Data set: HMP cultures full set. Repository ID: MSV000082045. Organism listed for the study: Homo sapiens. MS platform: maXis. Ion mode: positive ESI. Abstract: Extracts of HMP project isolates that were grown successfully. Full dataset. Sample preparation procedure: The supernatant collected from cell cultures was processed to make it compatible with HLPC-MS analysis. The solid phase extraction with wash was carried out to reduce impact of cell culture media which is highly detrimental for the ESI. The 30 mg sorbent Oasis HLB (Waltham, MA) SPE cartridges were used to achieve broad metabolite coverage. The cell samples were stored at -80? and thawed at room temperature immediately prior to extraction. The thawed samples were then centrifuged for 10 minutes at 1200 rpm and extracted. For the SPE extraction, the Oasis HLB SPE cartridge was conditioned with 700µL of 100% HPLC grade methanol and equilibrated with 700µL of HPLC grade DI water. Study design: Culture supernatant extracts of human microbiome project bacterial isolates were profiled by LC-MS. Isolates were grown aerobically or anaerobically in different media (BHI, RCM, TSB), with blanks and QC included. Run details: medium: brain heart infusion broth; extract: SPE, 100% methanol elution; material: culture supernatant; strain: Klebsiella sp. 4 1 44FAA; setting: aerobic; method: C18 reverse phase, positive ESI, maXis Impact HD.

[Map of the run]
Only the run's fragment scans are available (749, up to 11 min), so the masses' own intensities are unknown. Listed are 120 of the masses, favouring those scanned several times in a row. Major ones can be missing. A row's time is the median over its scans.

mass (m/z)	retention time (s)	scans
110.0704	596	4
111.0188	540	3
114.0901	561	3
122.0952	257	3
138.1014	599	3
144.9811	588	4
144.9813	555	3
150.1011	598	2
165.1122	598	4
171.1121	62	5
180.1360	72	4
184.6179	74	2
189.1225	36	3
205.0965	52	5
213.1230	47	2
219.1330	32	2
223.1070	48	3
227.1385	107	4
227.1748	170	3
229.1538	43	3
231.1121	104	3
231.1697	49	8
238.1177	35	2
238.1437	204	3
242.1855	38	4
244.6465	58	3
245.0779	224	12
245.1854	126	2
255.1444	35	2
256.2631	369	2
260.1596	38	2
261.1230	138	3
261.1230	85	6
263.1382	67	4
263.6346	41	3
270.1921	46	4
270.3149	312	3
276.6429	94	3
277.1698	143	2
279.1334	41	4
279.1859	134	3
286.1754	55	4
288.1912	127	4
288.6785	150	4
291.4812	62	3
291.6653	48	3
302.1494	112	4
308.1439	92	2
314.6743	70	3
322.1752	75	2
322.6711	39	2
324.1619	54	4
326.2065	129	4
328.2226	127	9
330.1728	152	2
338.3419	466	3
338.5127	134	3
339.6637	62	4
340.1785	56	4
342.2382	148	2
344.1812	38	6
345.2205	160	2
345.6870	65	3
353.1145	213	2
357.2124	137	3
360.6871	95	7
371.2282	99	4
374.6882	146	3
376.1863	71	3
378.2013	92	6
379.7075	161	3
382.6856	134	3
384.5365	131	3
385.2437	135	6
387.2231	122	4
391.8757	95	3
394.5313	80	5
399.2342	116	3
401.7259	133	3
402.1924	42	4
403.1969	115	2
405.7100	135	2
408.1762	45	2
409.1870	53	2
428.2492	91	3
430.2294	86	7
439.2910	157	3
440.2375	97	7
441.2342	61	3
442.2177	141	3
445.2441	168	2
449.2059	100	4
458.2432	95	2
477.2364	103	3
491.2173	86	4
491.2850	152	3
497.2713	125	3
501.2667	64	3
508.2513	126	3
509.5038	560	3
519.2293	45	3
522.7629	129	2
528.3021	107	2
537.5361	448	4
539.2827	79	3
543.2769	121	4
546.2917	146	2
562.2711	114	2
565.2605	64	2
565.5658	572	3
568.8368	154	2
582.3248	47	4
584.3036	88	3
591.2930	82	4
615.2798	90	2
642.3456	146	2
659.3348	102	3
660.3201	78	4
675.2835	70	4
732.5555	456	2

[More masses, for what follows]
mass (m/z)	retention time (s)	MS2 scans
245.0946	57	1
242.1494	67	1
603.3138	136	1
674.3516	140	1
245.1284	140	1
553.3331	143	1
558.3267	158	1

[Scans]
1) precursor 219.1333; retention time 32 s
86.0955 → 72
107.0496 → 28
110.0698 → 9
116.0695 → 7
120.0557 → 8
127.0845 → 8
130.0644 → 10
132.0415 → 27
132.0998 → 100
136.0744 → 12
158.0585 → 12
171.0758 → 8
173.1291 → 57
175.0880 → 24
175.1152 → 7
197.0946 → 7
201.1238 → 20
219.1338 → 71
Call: [M+H]+ of C9H18N2O4; a weak lead is Serylleucine, CC(C)CC(NC(=O)C(N)CO)C(=O)O or something close to it. Estimated probability 0.56. Likely class: Carboxylic acids and derivatives.
Assigned peaks: 86.0955 = C5H12N+; 107.0496 = C7H7O+; 116.0695 = C5H10NO2+; 127.0845 = C6H11N2O+; 130.0644 = C9H8N+; 132.0998 = C6H14NO2+; 136.0744 = C8H10NO+; 171.0758 = C7H11N2O3+; 219.1338 = precursor

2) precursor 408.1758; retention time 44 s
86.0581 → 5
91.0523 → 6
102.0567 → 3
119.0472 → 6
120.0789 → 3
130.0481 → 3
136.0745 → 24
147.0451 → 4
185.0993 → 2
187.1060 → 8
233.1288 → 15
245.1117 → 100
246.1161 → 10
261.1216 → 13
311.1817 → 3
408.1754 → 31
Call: Likely Tyr-Pro-Glu, NC(Cc1ccc(O)cc1)C(=O)N1CCCC1C(=O)NC(CCC(=O)O)C(=O)O or a close isomer (C19H25N3O7, [M+H]+). Estimated probability 0.74.
Assigned peaks: 136.0745 = C8H10NO+; 187.1060 = C8H15N2O3+; 245.1117 = C10H17N2O5+; 261.1216 = C14H17N2O3+; 408.1754 = precursor

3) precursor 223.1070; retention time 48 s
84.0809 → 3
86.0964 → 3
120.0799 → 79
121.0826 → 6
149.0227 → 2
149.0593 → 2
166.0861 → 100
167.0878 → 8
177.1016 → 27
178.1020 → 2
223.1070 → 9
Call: C11H14N2O3, seen as [M+H]+. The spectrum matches Glycyl-L-phenylalanine, NCC(=O)NC(Cc1ccccc1)C(=O)O (MSI level 2).
Assigned peaks: 120.0799 = C8H10N+ phenylalanine immonium; 149.0593 = C9H9O2+ from *C(Cc1ccccc1)C(=O)O; 166.0861 = C9H12NO2+ from *NC(Cc1ccccc1)C(=O)O; 177.1016 = C10H13N2O+; 223.1070 = precursor

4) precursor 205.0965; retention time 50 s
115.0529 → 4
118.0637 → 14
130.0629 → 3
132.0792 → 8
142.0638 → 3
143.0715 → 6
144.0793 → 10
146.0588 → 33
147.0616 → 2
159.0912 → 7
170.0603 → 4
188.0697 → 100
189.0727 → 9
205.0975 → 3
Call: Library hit: Tryptophan; C11H12N2O2; [M+H]+; NC(Cc1c[nH]c2ccccc12)C(=O)O. The spectrum does not separate it from O=C(O)CNCc1c[nH]c2ccccc12. (Indoles and derivatives).
Assigned peaks: 115.0529 = C9H7+; 118.0637 = C8H8N+; 132.0792 = C9H10N+; 142.0638 = C10H8N+; 144.0793 = C10H10N+; 146.0588 = C9H8NO+; 159.0912 = C10H11N2+; 188.0697 = C11H10NO2+; 205.0975 = precursor

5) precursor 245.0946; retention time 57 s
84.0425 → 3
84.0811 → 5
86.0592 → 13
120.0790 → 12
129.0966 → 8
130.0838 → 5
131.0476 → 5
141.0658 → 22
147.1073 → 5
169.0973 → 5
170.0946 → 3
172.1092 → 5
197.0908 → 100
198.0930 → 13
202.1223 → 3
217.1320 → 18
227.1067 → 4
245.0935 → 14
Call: [M+H]+ of C10H16N2O3S; a weak lead is CSCCC1NC(=O)C2CC(O)CN2C1=O or something close to it. Estimated probability 0.59. Likely class: Carboxylic acids and derivatives.
Assigned peaks: 84.0811 = C5H10N+; 86.0592 = C4H8NO+; 120.0790 = C8H10N+; 131.0476 = C9H7O+; 141.0658 = C6H9N2O2+; 197.0908 = C9H13N2O3+; 245.0935 = precursor

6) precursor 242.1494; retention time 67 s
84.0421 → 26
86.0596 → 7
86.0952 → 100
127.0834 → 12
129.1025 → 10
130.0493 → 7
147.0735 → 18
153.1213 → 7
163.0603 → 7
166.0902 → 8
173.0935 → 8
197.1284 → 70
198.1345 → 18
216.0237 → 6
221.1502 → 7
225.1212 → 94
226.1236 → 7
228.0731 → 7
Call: [M+H]+ of C11H19N3O3; a weak lead is CC(C)CC1NC(=O)C(CCC(N)=O)NC1=O or something close to it. Estimated probability 0.60. Likely class: Carboxylic acids and derivatives.
Assigned peaks: 86.0596 = C4H8NO+; 86.0952 = C5H12N+; 129.1025 = C6H13N2O+; 130.0493 = C5H8NO3+; 197.1284 = C10H17N2O2+; 225.1212 = C11H17N2O3+

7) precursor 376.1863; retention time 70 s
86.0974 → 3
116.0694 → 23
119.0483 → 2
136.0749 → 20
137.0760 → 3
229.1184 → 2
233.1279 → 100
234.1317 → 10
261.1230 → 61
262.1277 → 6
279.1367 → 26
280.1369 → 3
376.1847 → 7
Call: Likely Pro-Tyr-Pro, O=C(NC(Cc1ccc(O)cc1)C(=O)N1CCCC1C(=O)O)C1CCCN1 or a close isomer (C19H25N3O5, [M+H]+). Estimated probability 0.74.
Assigned peaks: 116.0694 = C5H10NO2+; 136.0749 = C8H10NO+; 233.1279 = C13H17N2O2+; 261.1230 = C14H17N2O3+; 279.1367 = C17H17N3O+•; 376.1847 = precursor

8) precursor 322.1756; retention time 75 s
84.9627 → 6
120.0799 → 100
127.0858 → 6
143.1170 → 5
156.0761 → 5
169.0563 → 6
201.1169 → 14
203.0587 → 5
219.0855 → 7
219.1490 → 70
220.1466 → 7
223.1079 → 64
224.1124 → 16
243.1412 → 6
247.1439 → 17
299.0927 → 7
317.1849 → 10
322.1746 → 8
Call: Likely Val-Phe-Gly, CC(C)C(N)C(=O)NC(Cc1ccccc1)C(=O)NCC(=O)O or a close isomer (C16H23N3O4, [M+H]+). Estimated probability 0.75. Likely class: Polypeptides.
Assigned peaks: 120.0799 = C8H10N+; 127.0858 = C6H11N2O+; 143.1170 = C7H15N2O+; 156.0761 = C6H10N3O2+; 219.1490 = C13H19N2O+; 223.1079 = C14H13N3+•; 247.1439 = C14H19N2O2+; 322.1746 = precursor

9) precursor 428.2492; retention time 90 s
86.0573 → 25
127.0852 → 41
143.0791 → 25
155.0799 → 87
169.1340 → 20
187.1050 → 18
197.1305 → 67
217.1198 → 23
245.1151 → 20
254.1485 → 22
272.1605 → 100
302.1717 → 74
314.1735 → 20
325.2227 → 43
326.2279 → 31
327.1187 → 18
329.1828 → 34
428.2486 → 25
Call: [M+H]+ of C19H33N5O6; a weak lead is CC(C)C(N)C(=O)N1CCCC1C(=O)NCC(=O)NC(C(=O)NCC(=O)O)C(C)C or something close to it. Estimated probability 0.51. Likely class: Polypeptides.
Assigned peaks: 127.0852 = C6H11N2O+; 155.0799 = C7H11N2O2+; 197.1305 = C15H17+; 217.1198 = C14H17O2+; 254.1485 = C12H20N3O3+; 314.1735 = C17H22N4O2+•; 428.2486 = precursor
Ranked candidates for C19H33N5O6 [M+H]+: CC(C)C(N)C(=O)N1CCCC1C(=O)NCC(=O)NC(C(=O)NCC(=O)O)C(C)C, p=18%; CC(C)C(N)C(=O)NCC(=O)N1CCCC1C(=O)NC(C(=O)NCC(=O)O)C(C)C (in silico), p=6%; other, p=76%

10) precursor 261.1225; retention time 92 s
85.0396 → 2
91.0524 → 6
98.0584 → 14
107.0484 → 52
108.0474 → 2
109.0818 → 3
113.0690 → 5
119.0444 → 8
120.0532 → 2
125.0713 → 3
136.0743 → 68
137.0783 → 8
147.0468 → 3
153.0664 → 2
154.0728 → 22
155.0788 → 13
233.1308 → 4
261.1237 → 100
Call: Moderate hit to cyclo(tyrosyl-prolyl), O=C1C(Cc2ccc(O)cc2)N=C(O)C2CCCN12; C14H16N2O3 as [M+H]+. The formula is firmer than the structure. (Organic acids and derivatives > Carboxylic acids and derivatives).
Assigned peaks: 91.0524 = C7H7+; 98.0584 = C5H8NO+; 107.0484 = C7H7O+; 113.0690 = C5H9N2O+; 119.0444 = C3H7N2O3+; 125.0713 = C6H9N2O+; 136.0743 = C8H10NO+; 154.0728 = C7H10N2O2+•; 261.1237 = precursor

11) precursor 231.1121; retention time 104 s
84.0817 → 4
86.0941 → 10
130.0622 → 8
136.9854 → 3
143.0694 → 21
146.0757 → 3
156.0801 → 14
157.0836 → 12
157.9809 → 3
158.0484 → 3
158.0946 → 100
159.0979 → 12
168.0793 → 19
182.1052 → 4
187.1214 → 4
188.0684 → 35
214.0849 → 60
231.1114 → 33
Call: [M+H]+ of C13H14N2O2, probably Tetrahydroharman-3-carboxylic acid, CC1NC(C(=O)O)Cc2c1[nH]c1ccccc21. Estimated probability 0.80. Likely class: Harmala alkaloids. This scan alone may not settle the call.
Assigned peaks: 156.0801 = C11H10N+; 158.0946 = C11H12N+; 168.0793 = C12H10N+; 188.0684 = C11H10NO2+; 214.0849 = C13H12NO2+; 231.1114 = precursor
Ranked candidates for C13H14N2O2 [M+H]+: Tetrahydroharman-3-carboxylic acid, CC1NC(C(=O)O)Cc2c1[nH]c1ccccc21, p=80%; other, p=20%

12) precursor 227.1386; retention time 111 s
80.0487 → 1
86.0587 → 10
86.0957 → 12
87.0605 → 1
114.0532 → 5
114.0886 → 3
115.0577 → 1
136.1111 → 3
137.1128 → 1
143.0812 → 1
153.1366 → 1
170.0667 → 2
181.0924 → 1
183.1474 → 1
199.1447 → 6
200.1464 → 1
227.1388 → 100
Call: Putatively cyclo(L-Leu-L-4-Hyp) (C11H18N2O3, [M+H]+): CC(C)CC1NC(=O)C2CC(O)CN2C1=O No standard was run, so an isomer is possible.
Assigned peaks: 80.0487 = C5H6N+; 86.0587 = C4H8NO+; 86.0957 = C5H12N+; 114.0532 = C5H8NO2+; 136.1111 = C9H14N+; 143.0812 = C6H11N2O2+; 153.1366 = C9H17N2+; 170.0667 = C7H10N2O3+•; 183.1474 = C10H19N2O+; 227.1388 = precursor

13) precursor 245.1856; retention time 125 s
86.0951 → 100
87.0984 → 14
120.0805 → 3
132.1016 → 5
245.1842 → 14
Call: [M+H]+ of C12H24N2O3; a weak lead is Leucylleucine, CC(C)CC(N)C(=O)NC(CC(C)C)C(=O)O or something close to it. Estimated probability 0.67. Likely class: Carboxylic acids and derivatives. This scan alone may not settle the call.
Assigned peaks: 86.0951 = C5H12N+; 132.1016 = C6H14NO2+; 245.1842 = precursor
Ranked candidates for C12H24N2O3 [M+H]+: Leucylleucine, CC(C)CC(N)C(=O)NC(CC(C)C)C(=O)O, p=35%; H-Leu-Ile-OH, CCC(C)C(NC(=O)C(N)CC(C)C)C(=O)O, p=4%; other, p=61%

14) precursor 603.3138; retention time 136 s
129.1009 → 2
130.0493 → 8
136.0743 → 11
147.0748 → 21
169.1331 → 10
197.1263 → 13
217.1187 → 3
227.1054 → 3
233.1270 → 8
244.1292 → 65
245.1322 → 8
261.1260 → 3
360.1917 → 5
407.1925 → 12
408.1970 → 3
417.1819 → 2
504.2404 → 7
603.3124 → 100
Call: Likely CC(C)C(N)C(=O)N1CCCC1C(=O)NC(Cc1ccc(O)cc1)C(=O)N1CCCC1C(=O)NC(CCC(N)=O)C(=O)O or a close isomer (C29H42N6O8, [M+H]+). Estimated probability 0.76. Likely class: Polypeptides.
Assigned peaks: 130.0493 = C5H8NO3+; 136.0743 = C8H10NO+; 147.0748 = C5H11N2O3+; 169.1331 = C9H17N2O+; 197.1263 = C10H17N2O2+; 217.1187 = C10H13N6+; 227.1054 = C15H15O2+; 233.1270 = C13H17N2O2+; 261.1260 = C19H17O+; 504.2404 = C24H34N5O7+; 603.3124 = precursor

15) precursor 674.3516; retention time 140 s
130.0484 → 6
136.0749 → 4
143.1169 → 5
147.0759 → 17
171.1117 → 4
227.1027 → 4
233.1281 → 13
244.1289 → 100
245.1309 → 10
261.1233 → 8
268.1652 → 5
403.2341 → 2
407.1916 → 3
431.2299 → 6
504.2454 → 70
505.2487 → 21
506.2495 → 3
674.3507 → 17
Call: [M+H]+ of C32H47N7O9; a weak lead is CC(N)C(=O)NC(C(=O)N1CCCC1C(=O)NC(Cc1ccc(O)cc1)C(=O)N1CCCC1C(=O)NC(CCC(N)=O)C(=O)O)C(C)C or something close to it. Estimated probability 0.51.
Assigned peaks: 130.0484 = C5H8NO3+; 143.1169 = C7H15N2O+; 147.0759 = C5H11N2O3+; 171.1117 = C8H15N2O2+; 233.1281 = C13H17N2O2+; 261.1233 = C14H17N2O3+; 431.2299 = C27H31N2O3+; 674.3507 = precursor

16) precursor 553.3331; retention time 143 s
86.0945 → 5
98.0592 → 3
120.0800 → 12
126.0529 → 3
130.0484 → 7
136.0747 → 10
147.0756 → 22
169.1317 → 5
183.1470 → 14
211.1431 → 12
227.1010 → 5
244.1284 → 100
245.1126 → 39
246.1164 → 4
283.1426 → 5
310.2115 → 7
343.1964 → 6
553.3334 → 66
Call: [M+H]+ of C26H44N6O7; a weak lead is CC(C)CC(N)C(=O)N1CCCC1C(=O)NC(C(=O)N1CCCC1C(=O)NC(CCC(N)=O)C(=O)O)C(C)C or something close to it. Estimated probability 0.58.
Assigned peaks: 120.0800 = C8H10N+; 130.0484 = C5H8NO3+; 136.0747 = C8H10NO+; 147.0756 = C5H11N2O3+; 169.1317 = C9H17N2O+; 183.1470 = C10H19N2O+; 211.1431 = C11H19N2O2+; 244.1284 = C10H18N3O4+; 283.1426 = C17H19N2O2+; 310.2115 = C16H28N3O3+; 343.1964 = C15H27N4O5+; 553.3334 = precursor

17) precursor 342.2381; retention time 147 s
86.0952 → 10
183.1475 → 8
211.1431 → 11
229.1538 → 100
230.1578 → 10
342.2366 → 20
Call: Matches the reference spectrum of diprotin A. Formula C17H31N3O4, ion [M+H]+, structure CCC(C)C(N)C(=O)N1CCCC1C(=O)NC(C(=O)O)C(C)CC. A positional isomer or stereoisomer could give the same spectrum.
Assigned peaks: 86.0952 = C5H12N+; 183.1475 = C10H19N2O+; 211.1431 = C11H19N2O2+; 229.1538 = C11H21N2O3+; 342.2366 = precursor

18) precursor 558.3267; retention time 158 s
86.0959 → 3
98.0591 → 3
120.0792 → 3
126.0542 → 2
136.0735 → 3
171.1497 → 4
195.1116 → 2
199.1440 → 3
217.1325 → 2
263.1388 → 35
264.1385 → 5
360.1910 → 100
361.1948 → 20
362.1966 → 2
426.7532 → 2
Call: Likely CC(C)C(N)C(=O)NC(C(=O)N1CCCC1C(=O)N1CCCC1C(=O)NC(Cc1ccccc1)C(=O)O)C(C)C or a close isomer (C29H43N5O6, [M+H]+). Estimated probability 0.78. Likely class: Polypeptides.
Assigned peaks: 263.1388 = C14H19N2O3+; 360.1910 = C19H26N3O4+

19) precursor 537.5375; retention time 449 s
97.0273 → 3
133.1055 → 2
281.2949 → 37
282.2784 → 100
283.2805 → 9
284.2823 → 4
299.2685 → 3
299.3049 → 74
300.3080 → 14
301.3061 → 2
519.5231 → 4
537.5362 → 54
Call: [M+H]+ of C34H68N2O2; a weak lead is N-[2-(hexadecanoylamino)ethyl]hexadecanamide, CCCCCCCCCCCCCCCC(=O)NCCNC(=O)CCCCCCCCCCCCCCC or something close to it. Estimated probability 0.66. Likely class: Fatty Acyls.
Assigned peaks: 281.2949 = C18H37N2+; 282.2784 = C18H36NO+; 299.3049 = C18H39N2O+; 537.5362 = precursor

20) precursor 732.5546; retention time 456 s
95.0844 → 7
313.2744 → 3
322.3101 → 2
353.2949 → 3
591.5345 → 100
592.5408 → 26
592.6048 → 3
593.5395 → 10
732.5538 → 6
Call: PE 35:1, C40H78NO8P, [M+H]+; phosphatidylethanolamine by its class-specific fragments.
Assigned peaks: 95.0844 = C7H11+; 591.5345 = C38H71O4+; 732.5538 = precursor

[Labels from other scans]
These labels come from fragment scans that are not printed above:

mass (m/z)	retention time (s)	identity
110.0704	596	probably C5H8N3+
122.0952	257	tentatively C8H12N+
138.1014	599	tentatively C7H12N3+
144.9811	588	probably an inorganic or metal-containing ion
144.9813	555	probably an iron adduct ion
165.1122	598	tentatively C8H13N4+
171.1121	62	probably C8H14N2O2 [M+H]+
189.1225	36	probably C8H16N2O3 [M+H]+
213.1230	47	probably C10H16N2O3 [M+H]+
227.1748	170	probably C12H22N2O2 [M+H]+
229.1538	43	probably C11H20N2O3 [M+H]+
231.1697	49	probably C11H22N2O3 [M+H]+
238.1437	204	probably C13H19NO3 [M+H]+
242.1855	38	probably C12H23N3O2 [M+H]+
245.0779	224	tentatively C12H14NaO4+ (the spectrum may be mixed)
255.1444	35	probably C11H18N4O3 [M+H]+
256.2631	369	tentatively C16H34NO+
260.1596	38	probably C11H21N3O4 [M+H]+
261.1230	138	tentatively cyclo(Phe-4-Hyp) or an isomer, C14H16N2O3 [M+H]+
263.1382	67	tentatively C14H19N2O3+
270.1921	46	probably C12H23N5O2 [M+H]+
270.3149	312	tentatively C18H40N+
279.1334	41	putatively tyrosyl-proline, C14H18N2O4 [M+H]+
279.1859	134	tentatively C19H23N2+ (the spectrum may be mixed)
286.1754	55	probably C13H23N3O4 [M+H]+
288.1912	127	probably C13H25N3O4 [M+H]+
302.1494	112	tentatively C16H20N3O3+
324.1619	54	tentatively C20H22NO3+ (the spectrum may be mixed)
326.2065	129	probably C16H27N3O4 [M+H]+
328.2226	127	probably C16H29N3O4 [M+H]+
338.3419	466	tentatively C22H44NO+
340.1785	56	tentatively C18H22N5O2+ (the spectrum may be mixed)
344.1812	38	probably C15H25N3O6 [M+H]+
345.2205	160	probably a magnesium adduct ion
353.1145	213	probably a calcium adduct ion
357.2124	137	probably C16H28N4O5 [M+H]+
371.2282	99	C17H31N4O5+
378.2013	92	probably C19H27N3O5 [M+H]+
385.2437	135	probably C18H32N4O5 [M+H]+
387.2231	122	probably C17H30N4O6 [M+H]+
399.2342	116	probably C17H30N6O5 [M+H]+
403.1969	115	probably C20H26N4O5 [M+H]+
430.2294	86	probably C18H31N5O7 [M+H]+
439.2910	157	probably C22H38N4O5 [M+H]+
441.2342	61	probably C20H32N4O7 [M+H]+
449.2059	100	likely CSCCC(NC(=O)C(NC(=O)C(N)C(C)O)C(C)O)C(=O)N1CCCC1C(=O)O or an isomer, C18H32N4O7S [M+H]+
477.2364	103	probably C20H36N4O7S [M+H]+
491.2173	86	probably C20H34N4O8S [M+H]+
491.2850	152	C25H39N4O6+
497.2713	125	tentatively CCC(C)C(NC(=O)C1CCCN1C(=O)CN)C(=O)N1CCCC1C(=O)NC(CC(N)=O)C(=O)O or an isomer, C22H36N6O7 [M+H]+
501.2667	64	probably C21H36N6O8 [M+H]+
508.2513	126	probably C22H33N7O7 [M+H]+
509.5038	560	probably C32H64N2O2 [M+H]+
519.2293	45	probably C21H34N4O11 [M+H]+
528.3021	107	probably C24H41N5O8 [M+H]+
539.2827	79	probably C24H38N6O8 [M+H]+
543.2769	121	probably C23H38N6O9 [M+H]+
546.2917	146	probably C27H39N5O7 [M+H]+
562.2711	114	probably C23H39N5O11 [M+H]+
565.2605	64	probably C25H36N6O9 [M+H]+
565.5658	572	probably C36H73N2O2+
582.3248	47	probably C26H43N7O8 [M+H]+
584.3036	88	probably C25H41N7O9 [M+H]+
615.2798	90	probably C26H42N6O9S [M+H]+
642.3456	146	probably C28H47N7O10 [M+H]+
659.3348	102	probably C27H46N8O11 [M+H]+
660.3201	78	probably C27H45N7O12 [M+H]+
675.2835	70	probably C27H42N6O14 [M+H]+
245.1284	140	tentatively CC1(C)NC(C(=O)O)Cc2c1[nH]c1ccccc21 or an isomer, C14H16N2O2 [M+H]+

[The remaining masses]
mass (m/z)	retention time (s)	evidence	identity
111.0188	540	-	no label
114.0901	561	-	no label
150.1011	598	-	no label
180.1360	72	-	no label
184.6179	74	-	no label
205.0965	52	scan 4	putatively Tryptophan or an isomer, C11H12N2O2 [M+H]+
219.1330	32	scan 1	tentatively Serylleucine or an isomer, C9H18N2O4 [M+H]+
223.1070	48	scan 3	putatively Glycyl-L-phenylalanine, C11H14N2O3 [M+H]+
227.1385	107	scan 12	putatively cyclo(L-Leu-L-4-Hyp) or an isomer, C11H18N2O3 [M+H]+
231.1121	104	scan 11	likely Tetrahydroharman-3-carboxylic acid, C13H14N2O2 [M+H]+
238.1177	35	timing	probably [M+H-NH3]+ of the molecule that gives 255.1444 (C11H18N4O3)
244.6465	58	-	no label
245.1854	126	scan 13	tentatively Leucylleucine or an isomer, C12H24N2O3 [M+H]+
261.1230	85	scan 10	tentatively cyclo(tyrosyl-prolyl) or an isomer, C14H16N2O3 [M+H]+
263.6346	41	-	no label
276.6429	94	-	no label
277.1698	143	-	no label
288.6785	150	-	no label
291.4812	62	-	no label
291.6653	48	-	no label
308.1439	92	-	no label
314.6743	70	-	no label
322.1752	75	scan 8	likely Val-Phe-Gly or an isomer, C16H23N3O4 [M+H]+
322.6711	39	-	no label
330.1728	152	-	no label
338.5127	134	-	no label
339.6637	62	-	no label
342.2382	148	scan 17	putatively diprotin A or an isomer, C17H31N3O4 [M+H]+
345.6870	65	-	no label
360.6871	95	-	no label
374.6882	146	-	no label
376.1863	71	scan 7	likely Pro-Tyr-Pro or an isomer, C19H25N3O5 [M+H]+
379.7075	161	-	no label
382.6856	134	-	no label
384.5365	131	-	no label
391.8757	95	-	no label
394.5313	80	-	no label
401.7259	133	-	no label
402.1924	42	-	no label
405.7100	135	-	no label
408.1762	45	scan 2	likely Tyr-Pro-Glu or an isomer, C19H25N3O7 [M+H]+
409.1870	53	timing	probably [2M+H]+ of the molecule that gives 205.0965 (putatively Tryptophan or an isomer)
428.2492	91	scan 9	tentatively CC(C)C(N)C(=O)N1CCCC1C(=O)NCC(=O)NC(C(=O)NCC(=O)O)C(C)C or an isomer, C19H33N5O6 [M+H]+
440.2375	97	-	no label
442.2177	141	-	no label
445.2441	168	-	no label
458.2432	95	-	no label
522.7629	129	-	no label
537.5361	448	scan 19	tentatively N-[2-(hexadecanoylamino)ethyl]hexadecanamide or an isomer, C34H68N2O2 [M+H]+, usually a lab contaminant
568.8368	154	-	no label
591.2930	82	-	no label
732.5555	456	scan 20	PE 35:1, C40H78NO8P [M+H]+
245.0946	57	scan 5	tentatively CSCCC1NC(=O)C2CC(O)CN2C1=O or an isomer, C10H16N2O3S [M+H]+
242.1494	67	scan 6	tentatively CC(C)CC1NC(=O)C(CCC(N)=O)NC1=O or an isomer, C11H19N3O3 [M+H]+
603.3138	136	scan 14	likely CC(C)C(N)C(=O)N1CCCC1C(=O)NC(Cc1ccc(O)cc1)C(=O)N1CCCC1C(=O)NC(CCC(N)=O)C(=O)O or an isomer, C29H42N6O8 [M+H]+
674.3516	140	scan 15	tentatively CC(N)C(=O)NC(C(=O)N1CCCC1C(=O)NC(Cc1ccc(O)cc1)C(=O)N1CCCC1C(=O)NC(CCC(N)=O)C(=O)O)C(C)C or an isomer, C32H47N7O9 [M+H]+
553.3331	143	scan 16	tentatively CC(C)CC(N)C(=O)N1CCCC1C(=O)NC(C(=O)N1CCCC1C(=O)NC(CCC(N)=O)C(=O)O)C(C)C or an isomer, C26H44N6O7 [M+H]+
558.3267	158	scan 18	likely CC(C)C(N)C(=O)NC(C(=O)N1CCCC1C(=O)N1CCCC1C(=O)NC(Cc1ccccc1)C(=O)O)C(C)C or an isomer, C29H43N5O6 [M+H]+

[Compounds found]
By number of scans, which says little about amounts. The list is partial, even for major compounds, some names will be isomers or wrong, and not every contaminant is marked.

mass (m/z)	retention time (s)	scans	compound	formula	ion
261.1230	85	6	tentatively cyclo(tyrosyl-prolyl) or an isomer	C14H16N2O3	[M+H]+
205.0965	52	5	putatively Tryptophan or an isomer	C11H12N2O2	[M+H]+
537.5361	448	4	tentatively N-[2-(hexadecanoylamino)ethyl]hexadecanamide or an isomer, usually a lab contaminant	C34H68N2O2	[M+H]+
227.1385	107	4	putatively cyclo(L-Leu-L-4-Hyp) or an isomer	C11H18N2O3	[M+H]+
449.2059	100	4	likely CSCCC(NC(=O)C(NC(=O)C(N)C(C)O)C(C)O)C(=O)N1CCCC1C(=O)O or an isomer	C18H32N4O7S	[M+H]+
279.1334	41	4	putatively tyrosyl-proline	C14H18N2O4	[M+H]+
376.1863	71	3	likely Pro-Tyr-Pro or an isomer	C19H25N3O5	[M+H]+
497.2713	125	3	tentatively CCC(C)C(NC(=O)C1CCCN1C(=O)CN)C(=O)N1CCCC1C(=O)NC(CC(N)=O)C(=O)O or an isomer	C22H36N6O7	[M+H]+
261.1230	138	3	tentatively cyclo(Phe-4-Hyp) or an isomer	C14H16N2O3	[M+H]+
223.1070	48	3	putatively Glycyl-L-phenylalanine	C11H14N2O3	[M+H]+
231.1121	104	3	likely Tetrahydroharman-3-carboxylic acid	C13H14N2O2	[M+H]+
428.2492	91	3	tentatively CC(C)C(N)C(=O)N1CCCC1C(=O)NCC(=O)NC(C(=O)NCC(=O)O)C(C)C or an isomer	C19H33N5O6	[M+H]+
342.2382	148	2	putatively diprotin A or an isomer	C17H31N3O4	[M+H]+
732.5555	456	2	PE 35:1	C40H78NO8P	[M+H]+
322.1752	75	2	likely Val-Phe-Gly or an isomer	C16H23N3O4	[M+H]+
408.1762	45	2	likely Tyr-Pro-Glu or an isomer	C19H25N3O7	[M+H]+
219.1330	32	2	tentatively Serylleucine or an isomer	C9H18N2O4	[M+H]+
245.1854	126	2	tentatively Leucylleucine or an isomer	C12H24N2O3	[M+H]+
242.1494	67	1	tentatively CC(C)CC1NC(=O)C(CCC(N)=O)NC1=O or an isomer	C11H19N3O3	[M+H]+
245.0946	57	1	tentatively CSCCC1NC(=O)C2CC(O)CN2C1=O or an isomer	C10H16N2O3S	[M+H]+
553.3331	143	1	tentatively CC(C)CC(N)C(=O)N1CCCC1C(=O)NC(C(=O)N1CCCC1C(=O)NC(CCC(N)=O)C(=O)O)C(C)C or an isomer	C26H44N6O7	[M+H]+
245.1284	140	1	tentatively CC1(C)NC(C(=O)O)Cc2c1[nH]c1ccccc21 or an isomer	C14H16N2O2	[M+H]+
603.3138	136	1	likely CC(C)C(N)C(=O)N1CCCC1C(=O)NC(Cc1ccc(O)cc1)C(=O)N1CCCC1C(=O)NC(CCC(N)=O)C(=O)O or an isomer	C29H42N6O8	[M+H]+
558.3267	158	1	likely CC(C)C(N)C(=O)NC(C(=O)N1CCCC1C(=O)N1CCCC1C(=O)NC(Cc1ccccc1)C(=O)O)C(C)C or an isomer	C29H43N5O6	[M+H]+
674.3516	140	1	tentatively CC(N)C(=O)NC(C(=O)N1CCCC1C(=O)NC(Cc1ccc(O)cc1)C(=O)N1CCCC1C(=O)NC(CCC(N)=O)C(=O)O)C(C)C or an isomer	C32H47N7O9	[M+H]+